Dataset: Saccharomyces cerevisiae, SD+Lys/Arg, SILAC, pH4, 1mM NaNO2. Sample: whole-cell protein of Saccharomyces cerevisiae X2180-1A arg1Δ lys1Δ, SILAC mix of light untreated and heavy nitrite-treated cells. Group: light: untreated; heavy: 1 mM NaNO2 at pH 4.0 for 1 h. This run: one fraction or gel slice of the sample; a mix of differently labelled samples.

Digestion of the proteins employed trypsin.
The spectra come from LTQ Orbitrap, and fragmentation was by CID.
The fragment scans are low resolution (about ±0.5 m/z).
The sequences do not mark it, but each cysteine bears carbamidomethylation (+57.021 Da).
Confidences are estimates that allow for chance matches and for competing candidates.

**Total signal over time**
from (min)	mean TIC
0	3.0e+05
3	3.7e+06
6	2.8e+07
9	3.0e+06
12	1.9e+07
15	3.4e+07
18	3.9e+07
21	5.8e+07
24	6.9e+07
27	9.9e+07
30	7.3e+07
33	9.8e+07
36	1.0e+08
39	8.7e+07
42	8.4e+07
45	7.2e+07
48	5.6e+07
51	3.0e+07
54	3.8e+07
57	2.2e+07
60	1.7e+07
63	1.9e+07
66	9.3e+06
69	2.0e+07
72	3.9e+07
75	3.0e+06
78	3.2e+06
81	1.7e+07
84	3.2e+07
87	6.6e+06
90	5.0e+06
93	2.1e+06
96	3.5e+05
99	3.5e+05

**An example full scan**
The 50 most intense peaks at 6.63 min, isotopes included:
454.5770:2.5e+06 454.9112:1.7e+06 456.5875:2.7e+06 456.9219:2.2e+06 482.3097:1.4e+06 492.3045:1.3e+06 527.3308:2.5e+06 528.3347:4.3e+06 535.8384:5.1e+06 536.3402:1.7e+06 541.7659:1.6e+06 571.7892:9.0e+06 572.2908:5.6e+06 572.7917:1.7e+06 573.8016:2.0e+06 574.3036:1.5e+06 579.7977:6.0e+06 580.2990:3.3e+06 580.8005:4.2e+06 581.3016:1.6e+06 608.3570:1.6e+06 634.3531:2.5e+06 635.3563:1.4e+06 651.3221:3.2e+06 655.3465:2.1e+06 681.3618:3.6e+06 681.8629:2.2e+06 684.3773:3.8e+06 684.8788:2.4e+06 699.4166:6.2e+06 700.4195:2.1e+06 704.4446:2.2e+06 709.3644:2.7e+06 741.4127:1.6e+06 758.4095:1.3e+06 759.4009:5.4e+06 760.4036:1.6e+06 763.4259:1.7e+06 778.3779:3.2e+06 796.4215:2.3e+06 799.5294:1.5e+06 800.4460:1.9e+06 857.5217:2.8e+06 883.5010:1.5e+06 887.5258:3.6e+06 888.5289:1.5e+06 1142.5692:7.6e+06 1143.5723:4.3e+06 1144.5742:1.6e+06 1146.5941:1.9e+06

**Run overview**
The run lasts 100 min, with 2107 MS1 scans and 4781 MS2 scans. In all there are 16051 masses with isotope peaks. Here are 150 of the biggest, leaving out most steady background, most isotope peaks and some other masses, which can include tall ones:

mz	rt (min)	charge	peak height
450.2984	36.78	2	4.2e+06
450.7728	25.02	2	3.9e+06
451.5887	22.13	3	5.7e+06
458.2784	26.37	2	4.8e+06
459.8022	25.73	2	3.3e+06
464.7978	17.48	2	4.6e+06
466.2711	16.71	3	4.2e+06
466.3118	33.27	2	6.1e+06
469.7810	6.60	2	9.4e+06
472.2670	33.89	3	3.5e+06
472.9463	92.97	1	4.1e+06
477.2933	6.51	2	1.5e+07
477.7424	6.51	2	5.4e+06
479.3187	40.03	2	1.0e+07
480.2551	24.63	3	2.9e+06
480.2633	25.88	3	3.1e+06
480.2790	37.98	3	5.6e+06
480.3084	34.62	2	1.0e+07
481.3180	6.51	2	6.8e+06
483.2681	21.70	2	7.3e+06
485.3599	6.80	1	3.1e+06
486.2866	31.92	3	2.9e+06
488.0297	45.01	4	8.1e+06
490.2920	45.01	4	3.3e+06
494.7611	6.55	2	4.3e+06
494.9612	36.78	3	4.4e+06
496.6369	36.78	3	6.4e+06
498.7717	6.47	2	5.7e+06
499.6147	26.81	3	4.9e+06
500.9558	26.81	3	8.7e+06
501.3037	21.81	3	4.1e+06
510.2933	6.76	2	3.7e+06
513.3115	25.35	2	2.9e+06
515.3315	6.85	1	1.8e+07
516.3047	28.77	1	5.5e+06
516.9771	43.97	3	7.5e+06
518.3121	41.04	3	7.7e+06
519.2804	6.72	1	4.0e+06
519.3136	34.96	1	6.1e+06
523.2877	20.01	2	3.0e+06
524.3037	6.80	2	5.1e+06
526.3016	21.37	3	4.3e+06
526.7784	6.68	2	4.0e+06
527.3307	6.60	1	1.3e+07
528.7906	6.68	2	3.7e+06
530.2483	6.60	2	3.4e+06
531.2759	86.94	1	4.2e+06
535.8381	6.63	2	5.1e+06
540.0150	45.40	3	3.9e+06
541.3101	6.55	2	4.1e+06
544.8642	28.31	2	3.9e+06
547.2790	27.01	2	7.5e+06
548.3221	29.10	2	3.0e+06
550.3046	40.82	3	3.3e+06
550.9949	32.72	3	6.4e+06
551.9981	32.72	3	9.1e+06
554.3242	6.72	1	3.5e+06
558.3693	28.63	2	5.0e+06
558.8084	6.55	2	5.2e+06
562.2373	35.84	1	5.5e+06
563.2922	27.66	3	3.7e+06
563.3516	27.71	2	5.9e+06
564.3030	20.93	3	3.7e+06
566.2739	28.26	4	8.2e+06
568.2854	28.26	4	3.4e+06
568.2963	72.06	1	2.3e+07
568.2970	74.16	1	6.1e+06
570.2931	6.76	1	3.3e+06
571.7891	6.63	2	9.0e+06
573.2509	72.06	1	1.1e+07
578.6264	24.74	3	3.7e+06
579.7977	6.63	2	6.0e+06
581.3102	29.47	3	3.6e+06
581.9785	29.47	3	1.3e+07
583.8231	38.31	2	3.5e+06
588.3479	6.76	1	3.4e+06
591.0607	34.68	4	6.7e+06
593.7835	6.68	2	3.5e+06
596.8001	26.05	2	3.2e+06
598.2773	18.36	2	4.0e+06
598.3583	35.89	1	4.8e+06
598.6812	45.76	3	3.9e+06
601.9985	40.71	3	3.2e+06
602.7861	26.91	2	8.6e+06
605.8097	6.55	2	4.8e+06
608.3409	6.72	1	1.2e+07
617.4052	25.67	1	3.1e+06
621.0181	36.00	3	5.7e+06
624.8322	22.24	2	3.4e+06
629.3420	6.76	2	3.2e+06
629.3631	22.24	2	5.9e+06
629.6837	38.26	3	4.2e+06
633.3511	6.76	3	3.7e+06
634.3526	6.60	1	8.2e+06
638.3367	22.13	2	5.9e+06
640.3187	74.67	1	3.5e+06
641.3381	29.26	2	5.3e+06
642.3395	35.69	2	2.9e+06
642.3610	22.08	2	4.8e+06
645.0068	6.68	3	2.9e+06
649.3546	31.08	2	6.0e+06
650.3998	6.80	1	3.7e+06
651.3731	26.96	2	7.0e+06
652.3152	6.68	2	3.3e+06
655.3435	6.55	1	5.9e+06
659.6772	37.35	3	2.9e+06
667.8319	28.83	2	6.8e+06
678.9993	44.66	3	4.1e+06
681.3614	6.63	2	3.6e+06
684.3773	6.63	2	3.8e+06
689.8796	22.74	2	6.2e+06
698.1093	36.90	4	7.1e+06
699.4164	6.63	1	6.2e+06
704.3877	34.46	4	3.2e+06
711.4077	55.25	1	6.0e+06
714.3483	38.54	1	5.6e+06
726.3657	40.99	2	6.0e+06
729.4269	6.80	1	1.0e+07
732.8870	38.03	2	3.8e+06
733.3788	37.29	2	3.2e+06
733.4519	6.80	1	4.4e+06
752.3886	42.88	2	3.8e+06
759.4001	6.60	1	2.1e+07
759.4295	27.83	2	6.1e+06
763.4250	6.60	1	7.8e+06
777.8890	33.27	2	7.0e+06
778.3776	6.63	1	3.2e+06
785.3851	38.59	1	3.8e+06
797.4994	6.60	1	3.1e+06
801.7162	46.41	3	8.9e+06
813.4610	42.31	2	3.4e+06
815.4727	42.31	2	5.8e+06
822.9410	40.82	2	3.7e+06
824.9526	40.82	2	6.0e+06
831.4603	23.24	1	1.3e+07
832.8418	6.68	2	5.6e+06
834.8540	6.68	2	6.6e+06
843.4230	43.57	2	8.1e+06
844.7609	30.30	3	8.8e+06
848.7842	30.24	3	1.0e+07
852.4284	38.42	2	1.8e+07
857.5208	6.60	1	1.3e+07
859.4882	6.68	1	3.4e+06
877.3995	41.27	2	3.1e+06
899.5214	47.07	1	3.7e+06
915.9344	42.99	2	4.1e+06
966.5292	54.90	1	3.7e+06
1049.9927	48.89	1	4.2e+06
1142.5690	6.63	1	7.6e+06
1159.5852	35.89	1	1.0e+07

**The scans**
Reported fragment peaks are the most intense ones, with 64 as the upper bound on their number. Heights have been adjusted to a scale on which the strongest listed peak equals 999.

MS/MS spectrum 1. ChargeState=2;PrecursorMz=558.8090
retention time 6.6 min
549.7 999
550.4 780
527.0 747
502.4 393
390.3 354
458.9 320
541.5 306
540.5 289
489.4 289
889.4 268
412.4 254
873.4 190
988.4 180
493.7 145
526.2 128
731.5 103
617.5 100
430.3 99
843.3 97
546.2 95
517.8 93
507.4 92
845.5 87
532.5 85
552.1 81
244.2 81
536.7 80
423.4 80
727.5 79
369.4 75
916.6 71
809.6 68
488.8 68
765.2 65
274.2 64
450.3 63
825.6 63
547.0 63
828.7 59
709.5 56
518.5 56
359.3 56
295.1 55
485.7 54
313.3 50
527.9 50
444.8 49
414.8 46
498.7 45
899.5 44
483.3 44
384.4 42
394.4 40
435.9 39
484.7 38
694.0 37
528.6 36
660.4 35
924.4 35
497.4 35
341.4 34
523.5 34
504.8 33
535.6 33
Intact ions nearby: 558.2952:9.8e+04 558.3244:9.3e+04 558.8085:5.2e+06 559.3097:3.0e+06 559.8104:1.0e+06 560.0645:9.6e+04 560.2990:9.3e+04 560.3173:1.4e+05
Top hit: LSANNKVGGTR
How sure: 0.99
Ion assignments: a3 (244.2), b4-NH3 (369.4), y4 (390.3), y8²⁺ (423.4), y9²⁺ (458.9), b5-NH3 (483.3), y5 (489.4), y10²⁺ (502.4), parent-H2O²⁺ (549.7), y6 (617.5), b7-H2O (709.5), b7 (727.5), y7 (731.5), y8 (845.5), y9-NH3 (899.5), y9 (916.6)

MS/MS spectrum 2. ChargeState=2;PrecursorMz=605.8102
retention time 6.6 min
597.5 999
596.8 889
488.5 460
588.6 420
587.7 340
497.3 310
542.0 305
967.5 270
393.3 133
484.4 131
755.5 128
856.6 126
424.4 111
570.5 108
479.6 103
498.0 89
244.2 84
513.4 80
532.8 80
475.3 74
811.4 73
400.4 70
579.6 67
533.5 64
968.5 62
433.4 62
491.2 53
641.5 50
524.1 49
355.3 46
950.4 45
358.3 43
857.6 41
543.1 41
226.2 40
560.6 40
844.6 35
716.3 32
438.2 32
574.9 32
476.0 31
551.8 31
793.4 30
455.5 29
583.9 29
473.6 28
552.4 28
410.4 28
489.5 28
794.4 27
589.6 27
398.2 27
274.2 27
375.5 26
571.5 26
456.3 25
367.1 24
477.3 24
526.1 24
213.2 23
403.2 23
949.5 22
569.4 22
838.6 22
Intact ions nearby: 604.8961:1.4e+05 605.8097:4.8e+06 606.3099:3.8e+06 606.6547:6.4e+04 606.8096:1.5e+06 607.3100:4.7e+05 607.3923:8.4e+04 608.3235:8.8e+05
Top hit: CGHTNQLRPK
How sure: 0.99
Ion assignments: y2-H2O (226.2), y2 (244.2), b3 (355.3), y3 (400.4), b4-H2O (438.2), b8²⁺ (484.4), y8-H2O²⁺ (488.5), y8²⁺ (497.3), y4 (513.4), parent-H2O²⁺ (596.8), y5 (641.5), y6 (755.5), b7-H2O (793.4), b7 (811.4), y7-H2O (838.6), y7 (856.6), y7+i (857.6), b8-H2O (949.5), b8-NH3 (950.4), b8 (967.5), b8+i (968.5)

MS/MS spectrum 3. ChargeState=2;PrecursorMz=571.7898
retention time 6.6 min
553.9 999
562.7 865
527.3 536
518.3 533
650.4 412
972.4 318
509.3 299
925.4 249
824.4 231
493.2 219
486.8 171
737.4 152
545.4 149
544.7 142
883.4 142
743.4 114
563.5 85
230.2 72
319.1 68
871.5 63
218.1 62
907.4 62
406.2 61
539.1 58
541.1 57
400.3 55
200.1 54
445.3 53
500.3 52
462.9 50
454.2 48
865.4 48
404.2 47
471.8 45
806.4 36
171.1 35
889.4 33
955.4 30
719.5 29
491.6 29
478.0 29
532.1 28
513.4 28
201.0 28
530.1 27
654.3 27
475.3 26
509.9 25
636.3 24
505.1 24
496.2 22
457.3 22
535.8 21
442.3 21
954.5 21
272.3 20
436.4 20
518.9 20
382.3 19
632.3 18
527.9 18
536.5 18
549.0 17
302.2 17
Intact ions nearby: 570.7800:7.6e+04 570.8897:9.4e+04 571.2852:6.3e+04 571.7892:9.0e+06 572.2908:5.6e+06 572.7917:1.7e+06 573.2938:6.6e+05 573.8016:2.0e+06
Top hit: AVTKYSSSTQA
How sure: 0.99
Ion assignments: b2 (171.1), y2-H2O (200.1), y2 (218.1), b3 (272.3), y3 (319.1), b4-H2O (382.3), b4 (400.3), y4 (406.2), y5-H2O (475.3), y9²⁺ (486.8), y5 (493.2), b10²⁺ or y10-H2O²⁺ (527.3), b5-H2O (545.4), parent-H2O²⁺ (562.7), b6-H2O (632.3), b6 (650.4), b7-H2O (719.5), b7 (737.4), y7 (743.4), b8-H2O (806.4), b8 (824.4), y8 (871.5), b9-H2O (907.4), b9 (925.4), y9-H2O (954.5), y9-NH3 (955.4), y9 (972.4)

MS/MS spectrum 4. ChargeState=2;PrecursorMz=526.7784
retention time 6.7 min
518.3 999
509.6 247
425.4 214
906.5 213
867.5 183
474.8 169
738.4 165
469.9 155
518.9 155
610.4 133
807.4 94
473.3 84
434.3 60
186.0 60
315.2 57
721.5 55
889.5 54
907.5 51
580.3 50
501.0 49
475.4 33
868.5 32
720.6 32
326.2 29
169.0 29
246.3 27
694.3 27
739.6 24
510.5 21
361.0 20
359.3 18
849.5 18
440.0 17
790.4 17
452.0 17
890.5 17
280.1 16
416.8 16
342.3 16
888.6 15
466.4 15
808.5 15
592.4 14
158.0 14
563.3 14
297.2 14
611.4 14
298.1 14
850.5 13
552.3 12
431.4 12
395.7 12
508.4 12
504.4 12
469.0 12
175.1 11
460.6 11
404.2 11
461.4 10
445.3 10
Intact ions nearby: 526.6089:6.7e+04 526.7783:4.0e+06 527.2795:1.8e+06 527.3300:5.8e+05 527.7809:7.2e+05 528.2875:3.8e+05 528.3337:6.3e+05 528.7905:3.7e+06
Top hit: NAEQHNLVK
How sure: 0.99
Ion assignments: b2-NH3 (169.0), b2 (186.0), y2 (246.3), b3 (315.2), y7-H2O²⁺ (425.4), y7²⁺ (434.3), y8²⁺ (469.9), y4 (473.3), parent-H2O²⁺ (518.3), b5 (580.3), y5 (610.4), y5+i (611.4), b6 (694.3), y6-NH3 (721.5), y6 (738.4), y6+i (739.6), b7 (807.4), b7+i (808.5), y7 (867.5), y7+i (868.5), b8-NH3 (889.5), b8-NH3+i (890.5), b8 (906.5), b8+i (907.5)

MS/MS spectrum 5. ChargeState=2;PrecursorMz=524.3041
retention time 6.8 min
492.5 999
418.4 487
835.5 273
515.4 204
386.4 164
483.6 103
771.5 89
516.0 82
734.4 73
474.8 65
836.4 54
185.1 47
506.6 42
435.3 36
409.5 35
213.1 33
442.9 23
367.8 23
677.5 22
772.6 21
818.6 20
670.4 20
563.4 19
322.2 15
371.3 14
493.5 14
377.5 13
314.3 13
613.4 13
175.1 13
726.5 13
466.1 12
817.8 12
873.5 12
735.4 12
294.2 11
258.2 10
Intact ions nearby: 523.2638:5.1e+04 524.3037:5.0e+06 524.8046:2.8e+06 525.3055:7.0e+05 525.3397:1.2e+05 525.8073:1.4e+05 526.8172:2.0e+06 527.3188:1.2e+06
Top hit: VITGNKIM(+15.99)R
How sure: 0.99
Ion assignments: a2 (185.1), b2 (213.1), y2 (322.2), y6²⁺ (367.8), b4 (371.3), y7²⁺ (418.4), y3 (435.3), y8²⁺ (474.8), parent-H2O²⁺ (515.4), b6 (613.4), y5 (677.5), b7 (726.5), y6 (734.4), y6+i (735.4), y7-NH3 (818.6), y7 (835.5), y7+i (836.4), b8 (873.5)

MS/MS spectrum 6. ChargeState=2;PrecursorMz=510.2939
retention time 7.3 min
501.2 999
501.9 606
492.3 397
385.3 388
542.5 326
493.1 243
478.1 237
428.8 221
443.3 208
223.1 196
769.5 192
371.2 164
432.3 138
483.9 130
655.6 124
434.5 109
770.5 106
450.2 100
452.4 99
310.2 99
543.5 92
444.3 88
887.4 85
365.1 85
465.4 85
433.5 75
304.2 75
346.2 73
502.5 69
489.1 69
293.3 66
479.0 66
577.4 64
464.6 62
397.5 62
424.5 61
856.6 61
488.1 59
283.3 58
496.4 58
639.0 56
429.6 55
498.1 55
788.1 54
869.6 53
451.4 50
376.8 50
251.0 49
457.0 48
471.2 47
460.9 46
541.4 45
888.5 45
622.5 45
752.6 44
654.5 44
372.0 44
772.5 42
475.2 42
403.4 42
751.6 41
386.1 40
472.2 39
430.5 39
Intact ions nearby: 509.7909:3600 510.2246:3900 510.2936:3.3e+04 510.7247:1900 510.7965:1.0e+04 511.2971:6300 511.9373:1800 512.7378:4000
Top hit: YSNLVCK(+4.03)K(+4.03)
How sure: 0.99
Ion assignments: a2 (223.1), b2 (251.0), y2 (283.3), b3 (365.1), y6²⁺ (385.3), y7²⁺ (428.8), y3 (443.3), a4 (450.2), b4 (478.1), b4+i (479.0), parent-H2O²⁺ (501.2), y4 (542.5), y4+i (543.5), b5 (577.4), y5 (655.6), y6 (769.5), y6+i (770.5), y7 (856.6), b7 (869.6)

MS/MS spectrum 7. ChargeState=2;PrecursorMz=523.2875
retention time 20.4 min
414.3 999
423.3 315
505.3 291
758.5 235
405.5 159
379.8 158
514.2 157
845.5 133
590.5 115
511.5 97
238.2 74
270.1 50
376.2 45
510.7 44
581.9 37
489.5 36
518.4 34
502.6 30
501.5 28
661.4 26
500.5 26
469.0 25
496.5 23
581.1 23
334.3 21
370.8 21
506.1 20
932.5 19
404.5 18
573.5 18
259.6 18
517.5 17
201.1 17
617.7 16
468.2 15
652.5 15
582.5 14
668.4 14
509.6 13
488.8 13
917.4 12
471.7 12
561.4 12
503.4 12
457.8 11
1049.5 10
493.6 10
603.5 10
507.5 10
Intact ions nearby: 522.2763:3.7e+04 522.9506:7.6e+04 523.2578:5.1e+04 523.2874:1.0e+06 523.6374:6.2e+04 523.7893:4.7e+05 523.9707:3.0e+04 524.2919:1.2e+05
Top hit: LSSPATLNSR
How sure: 0.99
Ion assignments: b3-H2O (270.1), y7-H2O²⁺ (370.8), y3 (376.2), y7²⁺ (379.8), y8-H2O²⁺ (414.3), y8²⁺ (423.3), y4 (489.5), parent-H2O²⁺ (514.2), y5 (590.5), y6 (661.4), y7 (758.5), y8 (845.5)

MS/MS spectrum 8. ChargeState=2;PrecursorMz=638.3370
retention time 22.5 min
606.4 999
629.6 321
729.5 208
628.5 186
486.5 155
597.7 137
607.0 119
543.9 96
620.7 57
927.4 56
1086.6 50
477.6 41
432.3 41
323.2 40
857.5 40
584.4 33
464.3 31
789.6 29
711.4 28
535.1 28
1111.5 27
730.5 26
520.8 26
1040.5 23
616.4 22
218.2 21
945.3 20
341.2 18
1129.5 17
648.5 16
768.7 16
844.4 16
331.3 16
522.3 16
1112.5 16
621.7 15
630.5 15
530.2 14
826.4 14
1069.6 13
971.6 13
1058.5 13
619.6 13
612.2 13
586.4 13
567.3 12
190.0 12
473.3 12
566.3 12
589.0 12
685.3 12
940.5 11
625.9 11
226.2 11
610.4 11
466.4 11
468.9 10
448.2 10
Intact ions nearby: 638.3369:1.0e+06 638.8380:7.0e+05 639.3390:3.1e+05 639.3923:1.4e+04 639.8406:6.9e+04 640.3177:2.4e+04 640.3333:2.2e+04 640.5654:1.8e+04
Top hit: (+42.01)-M(+15.99)DNKTPVTLAK
How sure: 0.99
Ion assignments: y2 (218.2), y4 (432.3), y9²⁺ (486.5), y10²⁺ (543.9), y6 (628.5), parent-H2O²⁺ (629.6), y7-H2O (711.4), y7 (729.5), y7+i (730.5), y8 (857.5), b8-H2O (927.4), b9-H2O (1040.5), y10 (1086.6), b10-H2O (1111.5)

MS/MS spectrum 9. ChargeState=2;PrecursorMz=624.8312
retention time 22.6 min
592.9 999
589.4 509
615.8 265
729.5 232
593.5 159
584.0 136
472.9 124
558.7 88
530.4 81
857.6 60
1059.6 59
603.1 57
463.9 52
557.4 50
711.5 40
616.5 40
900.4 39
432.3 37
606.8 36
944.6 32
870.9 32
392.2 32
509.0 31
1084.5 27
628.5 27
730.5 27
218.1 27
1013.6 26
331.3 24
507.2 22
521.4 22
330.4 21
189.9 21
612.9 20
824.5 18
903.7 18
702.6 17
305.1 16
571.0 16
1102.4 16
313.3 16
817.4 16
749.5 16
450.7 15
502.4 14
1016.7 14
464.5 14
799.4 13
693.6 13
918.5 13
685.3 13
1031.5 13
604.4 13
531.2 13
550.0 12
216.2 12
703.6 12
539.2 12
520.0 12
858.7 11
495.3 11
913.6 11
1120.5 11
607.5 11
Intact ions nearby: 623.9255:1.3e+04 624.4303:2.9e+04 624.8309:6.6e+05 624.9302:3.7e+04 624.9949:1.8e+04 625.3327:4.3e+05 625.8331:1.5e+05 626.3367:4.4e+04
Top hit: (+42.01)-M(+15.99)DSKTPVTLAK
How sure: 0.99
Ion assignments: b1 (189.9), y2 (218.1), y3 (331.3), b3 (392.2), y4 (432.3), y9-H2O²⁺ (463.9), y9²⁺ (472.9), y10-H2O²⁺ (521.4), y10²⁺ (530.4), b5-H2O (603.1), parent-H2O²⁺ (615.8), y6 (628.5), y7-H2O (711.5), y7 (729.5), y7+i (730.5), y8 (857.6), y8+i (858.7), b8-H2O (900.4), y9 (944.6), b9-H2O (1013.6), y10 (1059.6), b10-H2O (1084.5)

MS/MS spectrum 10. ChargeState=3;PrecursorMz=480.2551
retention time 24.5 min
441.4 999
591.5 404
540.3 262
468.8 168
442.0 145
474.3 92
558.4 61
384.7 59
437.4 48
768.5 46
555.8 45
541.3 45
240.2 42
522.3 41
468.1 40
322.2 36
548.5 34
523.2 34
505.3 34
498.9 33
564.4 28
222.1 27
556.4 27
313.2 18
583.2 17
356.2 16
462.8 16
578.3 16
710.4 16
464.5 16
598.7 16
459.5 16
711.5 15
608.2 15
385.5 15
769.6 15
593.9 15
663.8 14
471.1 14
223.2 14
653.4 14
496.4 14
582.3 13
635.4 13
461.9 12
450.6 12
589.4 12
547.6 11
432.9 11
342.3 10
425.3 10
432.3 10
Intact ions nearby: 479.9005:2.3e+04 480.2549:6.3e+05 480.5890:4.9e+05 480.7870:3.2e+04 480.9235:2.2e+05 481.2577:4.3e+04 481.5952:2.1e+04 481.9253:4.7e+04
Top hit: EKANDIGFNKFR
How sure: 0.99
Ion assignments: b2-H2O (240.2), y2 (322.2), y6²⁺ (384.7), y7²⁺ (441.4), parent-H2O³⁺ (474.3), y8²⁺ (498.9), b5-H2O (540.3), y9²⁺ (555.8), b5 (558.4), y4 (564.4), y10²⁺ (591.5), y6 (768.5), y6+i (769.6)

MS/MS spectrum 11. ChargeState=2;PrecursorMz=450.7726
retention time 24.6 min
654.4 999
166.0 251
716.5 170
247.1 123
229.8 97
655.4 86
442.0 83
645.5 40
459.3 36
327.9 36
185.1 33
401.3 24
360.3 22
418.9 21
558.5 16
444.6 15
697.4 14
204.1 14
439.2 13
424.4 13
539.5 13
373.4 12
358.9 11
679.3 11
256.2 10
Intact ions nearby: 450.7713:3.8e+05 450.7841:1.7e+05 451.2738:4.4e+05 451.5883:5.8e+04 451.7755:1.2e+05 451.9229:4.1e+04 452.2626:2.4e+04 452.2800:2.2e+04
Top hit: VM(+15.99)PAIVVR
How sure: 0.90
Ion assignments: b2 (247.1), y6²⁺ (327.9), y7²⁺ (401.3), parent-H2O²⁺ (442.0), y6 (654.4), y6+i (655.4)

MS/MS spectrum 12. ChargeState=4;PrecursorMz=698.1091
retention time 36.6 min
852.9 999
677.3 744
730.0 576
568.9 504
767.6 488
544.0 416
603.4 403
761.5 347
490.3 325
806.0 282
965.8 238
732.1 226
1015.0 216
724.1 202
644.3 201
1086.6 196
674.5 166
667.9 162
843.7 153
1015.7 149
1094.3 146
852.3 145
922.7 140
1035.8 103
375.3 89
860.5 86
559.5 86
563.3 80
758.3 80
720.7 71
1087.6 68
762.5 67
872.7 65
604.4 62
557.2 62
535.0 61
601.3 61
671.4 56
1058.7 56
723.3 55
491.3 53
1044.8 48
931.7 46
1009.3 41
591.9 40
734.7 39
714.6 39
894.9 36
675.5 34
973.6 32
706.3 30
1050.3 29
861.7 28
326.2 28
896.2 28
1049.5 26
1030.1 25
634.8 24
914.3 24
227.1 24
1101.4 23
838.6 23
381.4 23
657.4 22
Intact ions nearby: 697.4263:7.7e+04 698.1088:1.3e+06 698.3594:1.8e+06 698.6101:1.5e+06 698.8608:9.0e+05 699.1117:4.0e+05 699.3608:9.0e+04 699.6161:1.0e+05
Top hit: LQEEERERKDQYVPEVSALDLSR
How sure: 0.99
Ion assignments: y3 (375.3), y7²⁺ (381.4), y4 (490.3), y4+i (491.3), y10²⁺ (544.0), b13³⁺ (568.9), y5 (603.4), y5+i (604.4), b15³⁺ (644.3), y6 (674.5), y6+i (675.5), b16³⁺ (677.3), b18³⁺ or y13-H2O²⁺ (730.0), y7 (761.5), y7+i (762.5), b19³⁺ (767.6), b20³⁺ (806.0), b13-H2O²⁺ or b21³⁺ (843.7), b13²⁺ (852.9), y8 (860.5), y8+i (861.7), b7 (914.3), b15²⁺ (965.8), b16²⁺ (1015.0), b17²⁺ (1058.7), y10 (1086.6), y10+i (1087.6), b18²⁺ (1094.3)

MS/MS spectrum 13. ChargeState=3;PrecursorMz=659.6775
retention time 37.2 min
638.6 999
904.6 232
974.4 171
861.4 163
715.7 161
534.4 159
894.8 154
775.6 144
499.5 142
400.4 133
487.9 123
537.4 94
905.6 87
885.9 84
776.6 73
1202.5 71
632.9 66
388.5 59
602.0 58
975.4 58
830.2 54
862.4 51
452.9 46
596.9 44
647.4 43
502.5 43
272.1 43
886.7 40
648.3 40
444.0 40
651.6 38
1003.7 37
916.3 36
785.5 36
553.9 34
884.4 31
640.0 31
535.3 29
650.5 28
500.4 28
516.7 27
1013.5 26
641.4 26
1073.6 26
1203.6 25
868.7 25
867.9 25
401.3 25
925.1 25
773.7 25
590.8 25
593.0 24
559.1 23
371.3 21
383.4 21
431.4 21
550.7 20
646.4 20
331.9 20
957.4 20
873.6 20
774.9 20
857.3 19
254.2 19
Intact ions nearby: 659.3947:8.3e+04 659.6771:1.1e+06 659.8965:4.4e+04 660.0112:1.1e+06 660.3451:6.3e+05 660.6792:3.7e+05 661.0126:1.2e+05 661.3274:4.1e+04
Top hit: (+42.01)-M(+15.99)ENDKGQLVELYVPRK
How sure: 0.99
Ion assignments: y3 (400.4), y3+i (401.3), b8²⁺ (487.9), y4 (499.5), y4+i (500.4), y8²⁺ (502.5), b9²⁺ (537.4), y9²⁺ (559.1), b10²⁺ (602.0), y11²⁺ (651.6), y12²⁺ (715.7), y6 (775.6), y6+i (776.6), y14²⁺ (830.2), b7 (861.4), b7+i (862.4), y15-H2O²⁺ or y15-NH3²⁺ (885.9), y15²⁺ (894.8), y7 (904.6), y7+i (905.6), b8 (974.4), b8+i (975.4), y8 (1003.7), b9 (1073.6), b10 (1202.5), b10+i (1203.6)

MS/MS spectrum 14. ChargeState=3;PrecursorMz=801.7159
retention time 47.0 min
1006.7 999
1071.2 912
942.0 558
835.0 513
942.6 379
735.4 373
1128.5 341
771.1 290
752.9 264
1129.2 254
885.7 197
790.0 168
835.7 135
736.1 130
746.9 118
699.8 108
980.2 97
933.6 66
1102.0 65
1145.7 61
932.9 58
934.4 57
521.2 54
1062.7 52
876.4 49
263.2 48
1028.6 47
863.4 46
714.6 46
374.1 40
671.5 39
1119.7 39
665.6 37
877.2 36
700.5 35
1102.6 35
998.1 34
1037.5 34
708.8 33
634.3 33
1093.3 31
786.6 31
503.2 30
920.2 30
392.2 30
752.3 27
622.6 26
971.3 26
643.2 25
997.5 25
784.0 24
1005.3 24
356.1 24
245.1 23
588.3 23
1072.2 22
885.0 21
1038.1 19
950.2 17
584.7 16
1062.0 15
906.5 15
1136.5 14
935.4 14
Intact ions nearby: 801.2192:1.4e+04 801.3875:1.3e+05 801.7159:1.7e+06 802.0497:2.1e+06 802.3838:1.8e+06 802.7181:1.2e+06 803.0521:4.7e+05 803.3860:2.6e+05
Top hit: ISEN(+0.98)GQRDLDRIAAQTLEEDE
How sure: 0.75
Other candidates: ISENGQ(+0.98)RDLDRIAAQTLEEDE (0.10)
Positional isomers that this scan does not fully resolve.
Ion assignments, assuming the first: y2-H2O (245.1), y2 (263.2), y3-H2O (374.1), y3 (392.2), y4-H2O (503.2), y4 (521.2), y5 (634.3), b12²⁺ (699.8), y6 (735.4), b20-H2O³⁺ (746.9), b20³⁺ (752.9), b14²⁺ (771.1), b15²⁺ (835.0), y7 (863.4), b16²⁺ (885.7), b17²⁺ (942.0), y17²⁺ (980.2), y9 (1005.3), b18²⁺ (1006.7), y18²⁺ (1037.5), b19²⁺ (1071.2), y19²⁺ (1102.0), b20²⁺ (1128.5), y20²⁺ (1145.7)

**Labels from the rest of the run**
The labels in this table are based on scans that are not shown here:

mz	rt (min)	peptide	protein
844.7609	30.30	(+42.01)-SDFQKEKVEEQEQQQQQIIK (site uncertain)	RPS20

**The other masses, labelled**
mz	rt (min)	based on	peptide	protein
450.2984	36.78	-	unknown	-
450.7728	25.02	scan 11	VM(+15.99)PAIVVR	RPL23A
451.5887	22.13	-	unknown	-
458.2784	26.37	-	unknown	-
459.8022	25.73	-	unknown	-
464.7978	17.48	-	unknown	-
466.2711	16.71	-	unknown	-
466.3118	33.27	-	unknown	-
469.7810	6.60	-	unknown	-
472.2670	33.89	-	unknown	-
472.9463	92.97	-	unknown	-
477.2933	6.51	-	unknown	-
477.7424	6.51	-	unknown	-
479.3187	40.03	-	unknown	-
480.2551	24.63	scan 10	EKANDIGFNKFR	RPS29A
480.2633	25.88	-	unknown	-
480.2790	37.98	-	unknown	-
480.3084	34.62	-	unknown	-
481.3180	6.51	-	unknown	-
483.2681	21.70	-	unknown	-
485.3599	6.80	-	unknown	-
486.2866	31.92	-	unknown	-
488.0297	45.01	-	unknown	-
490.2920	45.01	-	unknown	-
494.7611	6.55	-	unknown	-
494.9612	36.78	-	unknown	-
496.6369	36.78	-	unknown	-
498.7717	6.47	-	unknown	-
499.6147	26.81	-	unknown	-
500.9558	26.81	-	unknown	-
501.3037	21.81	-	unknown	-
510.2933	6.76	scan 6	YSNLVCK(+4.03)K(+4.03)	RPS18A
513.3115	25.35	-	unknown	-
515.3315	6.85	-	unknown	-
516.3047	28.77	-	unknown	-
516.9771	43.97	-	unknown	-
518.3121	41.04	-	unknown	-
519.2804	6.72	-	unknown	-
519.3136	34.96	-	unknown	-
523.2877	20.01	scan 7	LSSPATLNSR	Trypsin (P00761) of Sus scrofa, a contaminant
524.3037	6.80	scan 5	VITGNKIM(+15.99)R	RPS13
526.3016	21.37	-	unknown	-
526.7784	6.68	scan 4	NAEQHNLVK	RPS20
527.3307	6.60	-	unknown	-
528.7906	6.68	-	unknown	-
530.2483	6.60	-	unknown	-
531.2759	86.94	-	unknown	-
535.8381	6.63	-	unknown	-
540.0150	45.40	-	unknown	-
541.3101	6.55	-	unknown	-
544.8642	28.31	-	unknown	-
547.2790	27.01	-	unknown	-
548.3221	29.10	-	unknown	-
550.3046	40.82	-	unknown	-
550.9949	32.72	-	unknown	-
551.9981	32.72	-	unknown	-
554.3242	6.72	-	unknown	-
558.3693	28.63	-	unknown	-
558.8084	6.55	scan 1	LSANNKVGGTR	EGD1
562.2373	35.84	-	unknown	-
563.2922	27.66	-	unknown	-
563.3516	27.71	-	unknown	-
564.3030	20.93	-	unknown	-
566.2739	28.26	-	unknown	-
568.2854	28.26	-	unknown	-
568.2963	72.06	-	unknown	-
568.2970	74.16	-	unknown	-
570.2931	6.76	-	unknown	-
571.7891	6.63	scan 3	AVTKYSSSTQA	HTB2 (or a close relative)
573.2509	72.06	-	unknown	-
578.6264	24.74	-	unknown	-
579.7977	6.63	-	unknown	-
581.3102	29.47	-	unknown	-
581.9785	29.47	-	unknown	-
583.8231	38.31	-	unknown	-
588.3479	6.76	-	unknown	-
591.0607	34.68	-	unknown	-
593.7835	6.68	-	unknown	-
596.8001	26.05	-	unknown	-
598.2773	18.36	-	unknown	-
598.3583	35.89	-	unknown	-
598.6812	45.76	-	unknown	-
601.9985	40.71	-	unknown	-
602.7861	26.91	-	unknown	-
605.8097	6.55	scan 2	CGHTNQLRPK	RPL40A
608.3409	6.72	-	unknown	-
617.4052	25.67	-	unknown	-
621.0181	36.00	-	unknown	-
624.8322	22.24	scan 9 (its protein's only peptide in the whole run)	(+42.01)-M(+15.99)DSKTPVTLAK	RPS28B (rests on one peptide)
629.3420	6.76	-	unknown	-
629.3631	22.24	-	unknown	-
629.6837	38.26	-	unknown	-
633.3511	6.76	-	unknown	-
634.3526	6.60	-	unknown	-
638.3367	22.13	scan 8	(+42.01)-M(+15.99)DNKTPVTLAK	RPS28A
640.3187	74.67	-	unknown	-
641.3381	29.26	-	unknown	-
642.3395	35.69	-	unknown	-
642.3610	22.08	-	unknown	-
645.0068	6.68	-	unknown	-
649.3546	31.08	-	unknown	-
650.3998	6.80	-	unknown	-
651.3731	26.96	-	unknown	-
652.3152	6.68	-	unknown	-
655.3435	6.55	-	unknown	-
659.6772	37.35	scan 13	(+42.01)-M(+15.99)ENDKGQLVELYVPRK	RPS21A (or a close relative)
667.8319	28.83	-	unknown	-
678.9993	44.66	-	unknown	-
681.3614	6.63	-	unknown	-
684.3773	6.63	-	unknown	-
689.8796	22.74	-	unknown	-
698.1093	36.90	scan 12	LQEEERERKDQYVPEVSALDLSR	RPS17B (or a close relative)
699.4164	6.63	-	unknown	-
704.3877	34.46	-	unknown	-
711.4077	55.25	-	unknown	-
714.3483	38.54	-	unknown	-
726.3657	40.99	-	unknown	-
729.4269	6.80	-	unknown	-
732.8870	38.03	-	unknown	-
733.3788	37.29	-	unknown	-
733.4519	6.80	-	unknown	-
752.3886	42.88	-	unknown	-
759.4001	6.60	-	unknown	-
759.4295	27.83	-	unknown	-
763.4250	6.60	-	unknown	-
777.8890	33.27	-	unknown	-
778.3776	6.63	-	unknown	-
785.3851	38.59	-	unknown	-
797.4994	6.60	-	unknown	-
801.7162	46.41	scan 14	ISEN(+0.98)GQRDLDRIAAQTLEEDE (site uncertain)	RPS19A (or a close relative)
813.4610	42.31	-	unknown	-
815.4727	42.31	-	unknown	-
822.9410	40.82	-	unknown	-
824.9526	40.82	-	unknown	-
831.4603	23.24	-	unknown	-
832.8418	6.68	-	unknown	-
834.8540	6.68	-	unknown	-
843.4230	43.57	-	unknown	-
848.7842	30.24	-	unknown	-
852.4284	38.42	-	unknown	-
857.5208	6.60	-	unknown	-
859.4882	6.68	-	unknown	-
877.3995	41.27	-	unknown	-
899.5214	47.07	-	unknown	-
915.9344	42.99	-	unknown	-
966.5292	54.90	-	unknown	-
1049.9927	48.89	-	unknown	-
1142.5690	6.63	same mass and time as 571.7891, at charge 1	AVTKYSSSTQA	HTB2 (or a close relative)
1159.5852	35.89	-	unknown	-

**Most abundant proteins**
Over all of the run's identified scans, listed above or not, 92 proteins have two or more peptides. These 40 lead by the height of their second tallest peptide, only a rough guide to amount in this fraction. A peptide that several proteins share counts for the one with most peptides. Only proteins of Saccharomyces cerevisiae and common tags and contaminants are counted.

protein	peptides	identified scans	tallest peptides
Small ribosomal subunit protein eS19A (RPS19A, P07280)	21	91	3.5e+07 2.2e+07 1.6e+07
Small ribosomal subunit protein eS17B (RPS17B, P14127) (or a close relative)	20	86	1.7e+07 1.3e+07 1.1e+07
Histone H2B.2 (HTB2, P02294)	13	33	3.6e+07 9.0e+06 3.2e+06
Small ribosomal subunit protein uS10 (RPS20, P38701)	13	32	8.8e+06 7.6e+06 4.0e+06
Large ribosomal subunit protein eL19A (RPL19A, P0CX82)	16	31	1.1e+07 7.4e+06 6.4e+06
Peptidyl-prolyl cis-trans isomerase (CPR1, P14832)	9	31	7.8e+06 6.7e+06 5.5e+06
Large ribosomal subunit protein eL36B (RPL36B, O14455)	12	40	1.2e+07 6.6e+06 2.5e+06
Small ribosomal subunit protein eS24A (RPS24A, P0CX31)	10	25	6.7e+06 6.1e+06 3.8e+06
Small ribosomal subunit protein uS13A (RPS18A, P0CX55)	14	49	8.1e+06 5.8e+06 3.7e+06
Small ribosomal subunit protein uS15 (RPS13, P05756)	13	32	1.5e+07 5.1e+06 5.1e+06
Large ribosomal subunit protein uL11A (RPL12A, P0CX53)	8	119	1.9e+07 4.2e+06 3.0e+06
Large ribosomal subunit protein uL14A (RPL23A, P0CX41)	10	30	5.9e+06 4.1e+06 3.9e+06
Large ribosomal subunit protein uL29A (RPL35A, P0CX84)	16	26	6.3e+06 3.9e+06 3.5e+06
Large ribosomal subunit protein eL31A (RPL31A, P0C2H8)	15	41	5.0e+06 3.4e+06 3.3e+06
Large ribosomal subunit protein uL24B (RPL26B, P53221)	10	10	5.5e+06 3.1e+06 1.5e+06
Trypsin (P00761, Sus scrofa), a common contaminant	2	4	4.1e+06 3.0e+06
Small ribosomal subunit protein uS14A (RPS29A, P41057)	7	9	6.9e+06 2.9e+06 2.7e+06
Small ribosomal subunit protein uS19 (RPS15, Q01855)	7	71	1.2e+07 2.2e+06 6.4e+05
Small ribosomal subunit protein eS21A (RPS21A, P0C0V8) (or a close relative)	6	7	2.9e+06 2.2e+06 1.5e+06
Translationally-controlled tumor protein homolog (TMA19, P35691)	7	8	3.1e+06 1.9e+06 6.7e+05
Large ribosomal subunit protein eL34A (RPL34A, P87262) (or a close relative)	9	12	9.8e+06 1.7e+06 9.4e+05
Superoxide dismutase [Cu-Zn] (SOD1, P00445)	7	9	1.3e+07 1.7e+06 1.2e+06
Large ribosomal subunit protein uL15 (RPL28, P02406)	4	6	2.9e+06 1.7e+06 1.0e+06
Small ribosomal subunit protein uS2B (RPS0B, P46654) (or a close relative)	5	12	3.7e+06 1.6e+06 1.2e+06
Histone H4 (HHF1, P02309)	7	7	2.3e+06 1.6e+06 1.2e+06
Nascent polypeptide-associated complex subunit beta-1 (EGD1, Q02642)	5	12	5.2e+06 1.4e+06 4.3e+05
Phosphoglycerate mutase 1 (GPM1, P00950)	9	9	1.4e+06 1.4e+06 1.2e+06
Small ribosomal subunit protein eS25A (RPS25A, Q3E792) (or a close relative)	7	9	8.1e+06 1.4e+06 9.0e+05
ATP synthase subunit d, mitochondrial (ATP7, P30902)	5	6	1.5e+06 1.3e+06 6.0e+05
ARS-binding factor 2, mitochondrial (ABF2, Q02486)	4	4	1.4e+06 1.3e+06 3.3e+05
Large ribosomal subunit protein uL22B (RPL17B, P46990) (or a close relative)	6	8	2.4e+06 1.2e+06 1.0e+06
Large ribosomal subunit protein eL22A (RPL22A, P05749)	3	5	4.1e+06 1.2e+06 5.2e+05
FK506-binding protein 1 (FPR1, P20081)	3	4	1.3e+06 1.2e+06 6.5e+05
Small ribosomal subunit protein eS7A (RPS7A, P26786)	4	7	1.0e+07 1.1e+06 7.3e+05
Multiprotein-bridging factor 1 (MBF1, O14467)	7	9	2.2e+06 1.0e+06 7.0e+05
Mitochondrial import receptor subunit TOM20 (TOM20, P35180)	3	6	2.0e+06 1.0e+06 4.6e+05
Synaptobrevin homolog 1 (SNC1, P31109)	3	4	1.5e+06 1.0e+06 2.4e+05
Small ribosomal subunit protein uS14B (RPS29B, P41058)	5	9	4.3e+06 9.0e+05 6.4e+05
Large ribosomal subunit protein eL38 (RPL38, P49167)	6	22	1.1e+06 8.7e+05 4.3e+05
Large ribosomal subunit protein eL24A (RPL24A, P04449)	6	14	9.9e+05 8.7e+05 5.1e+05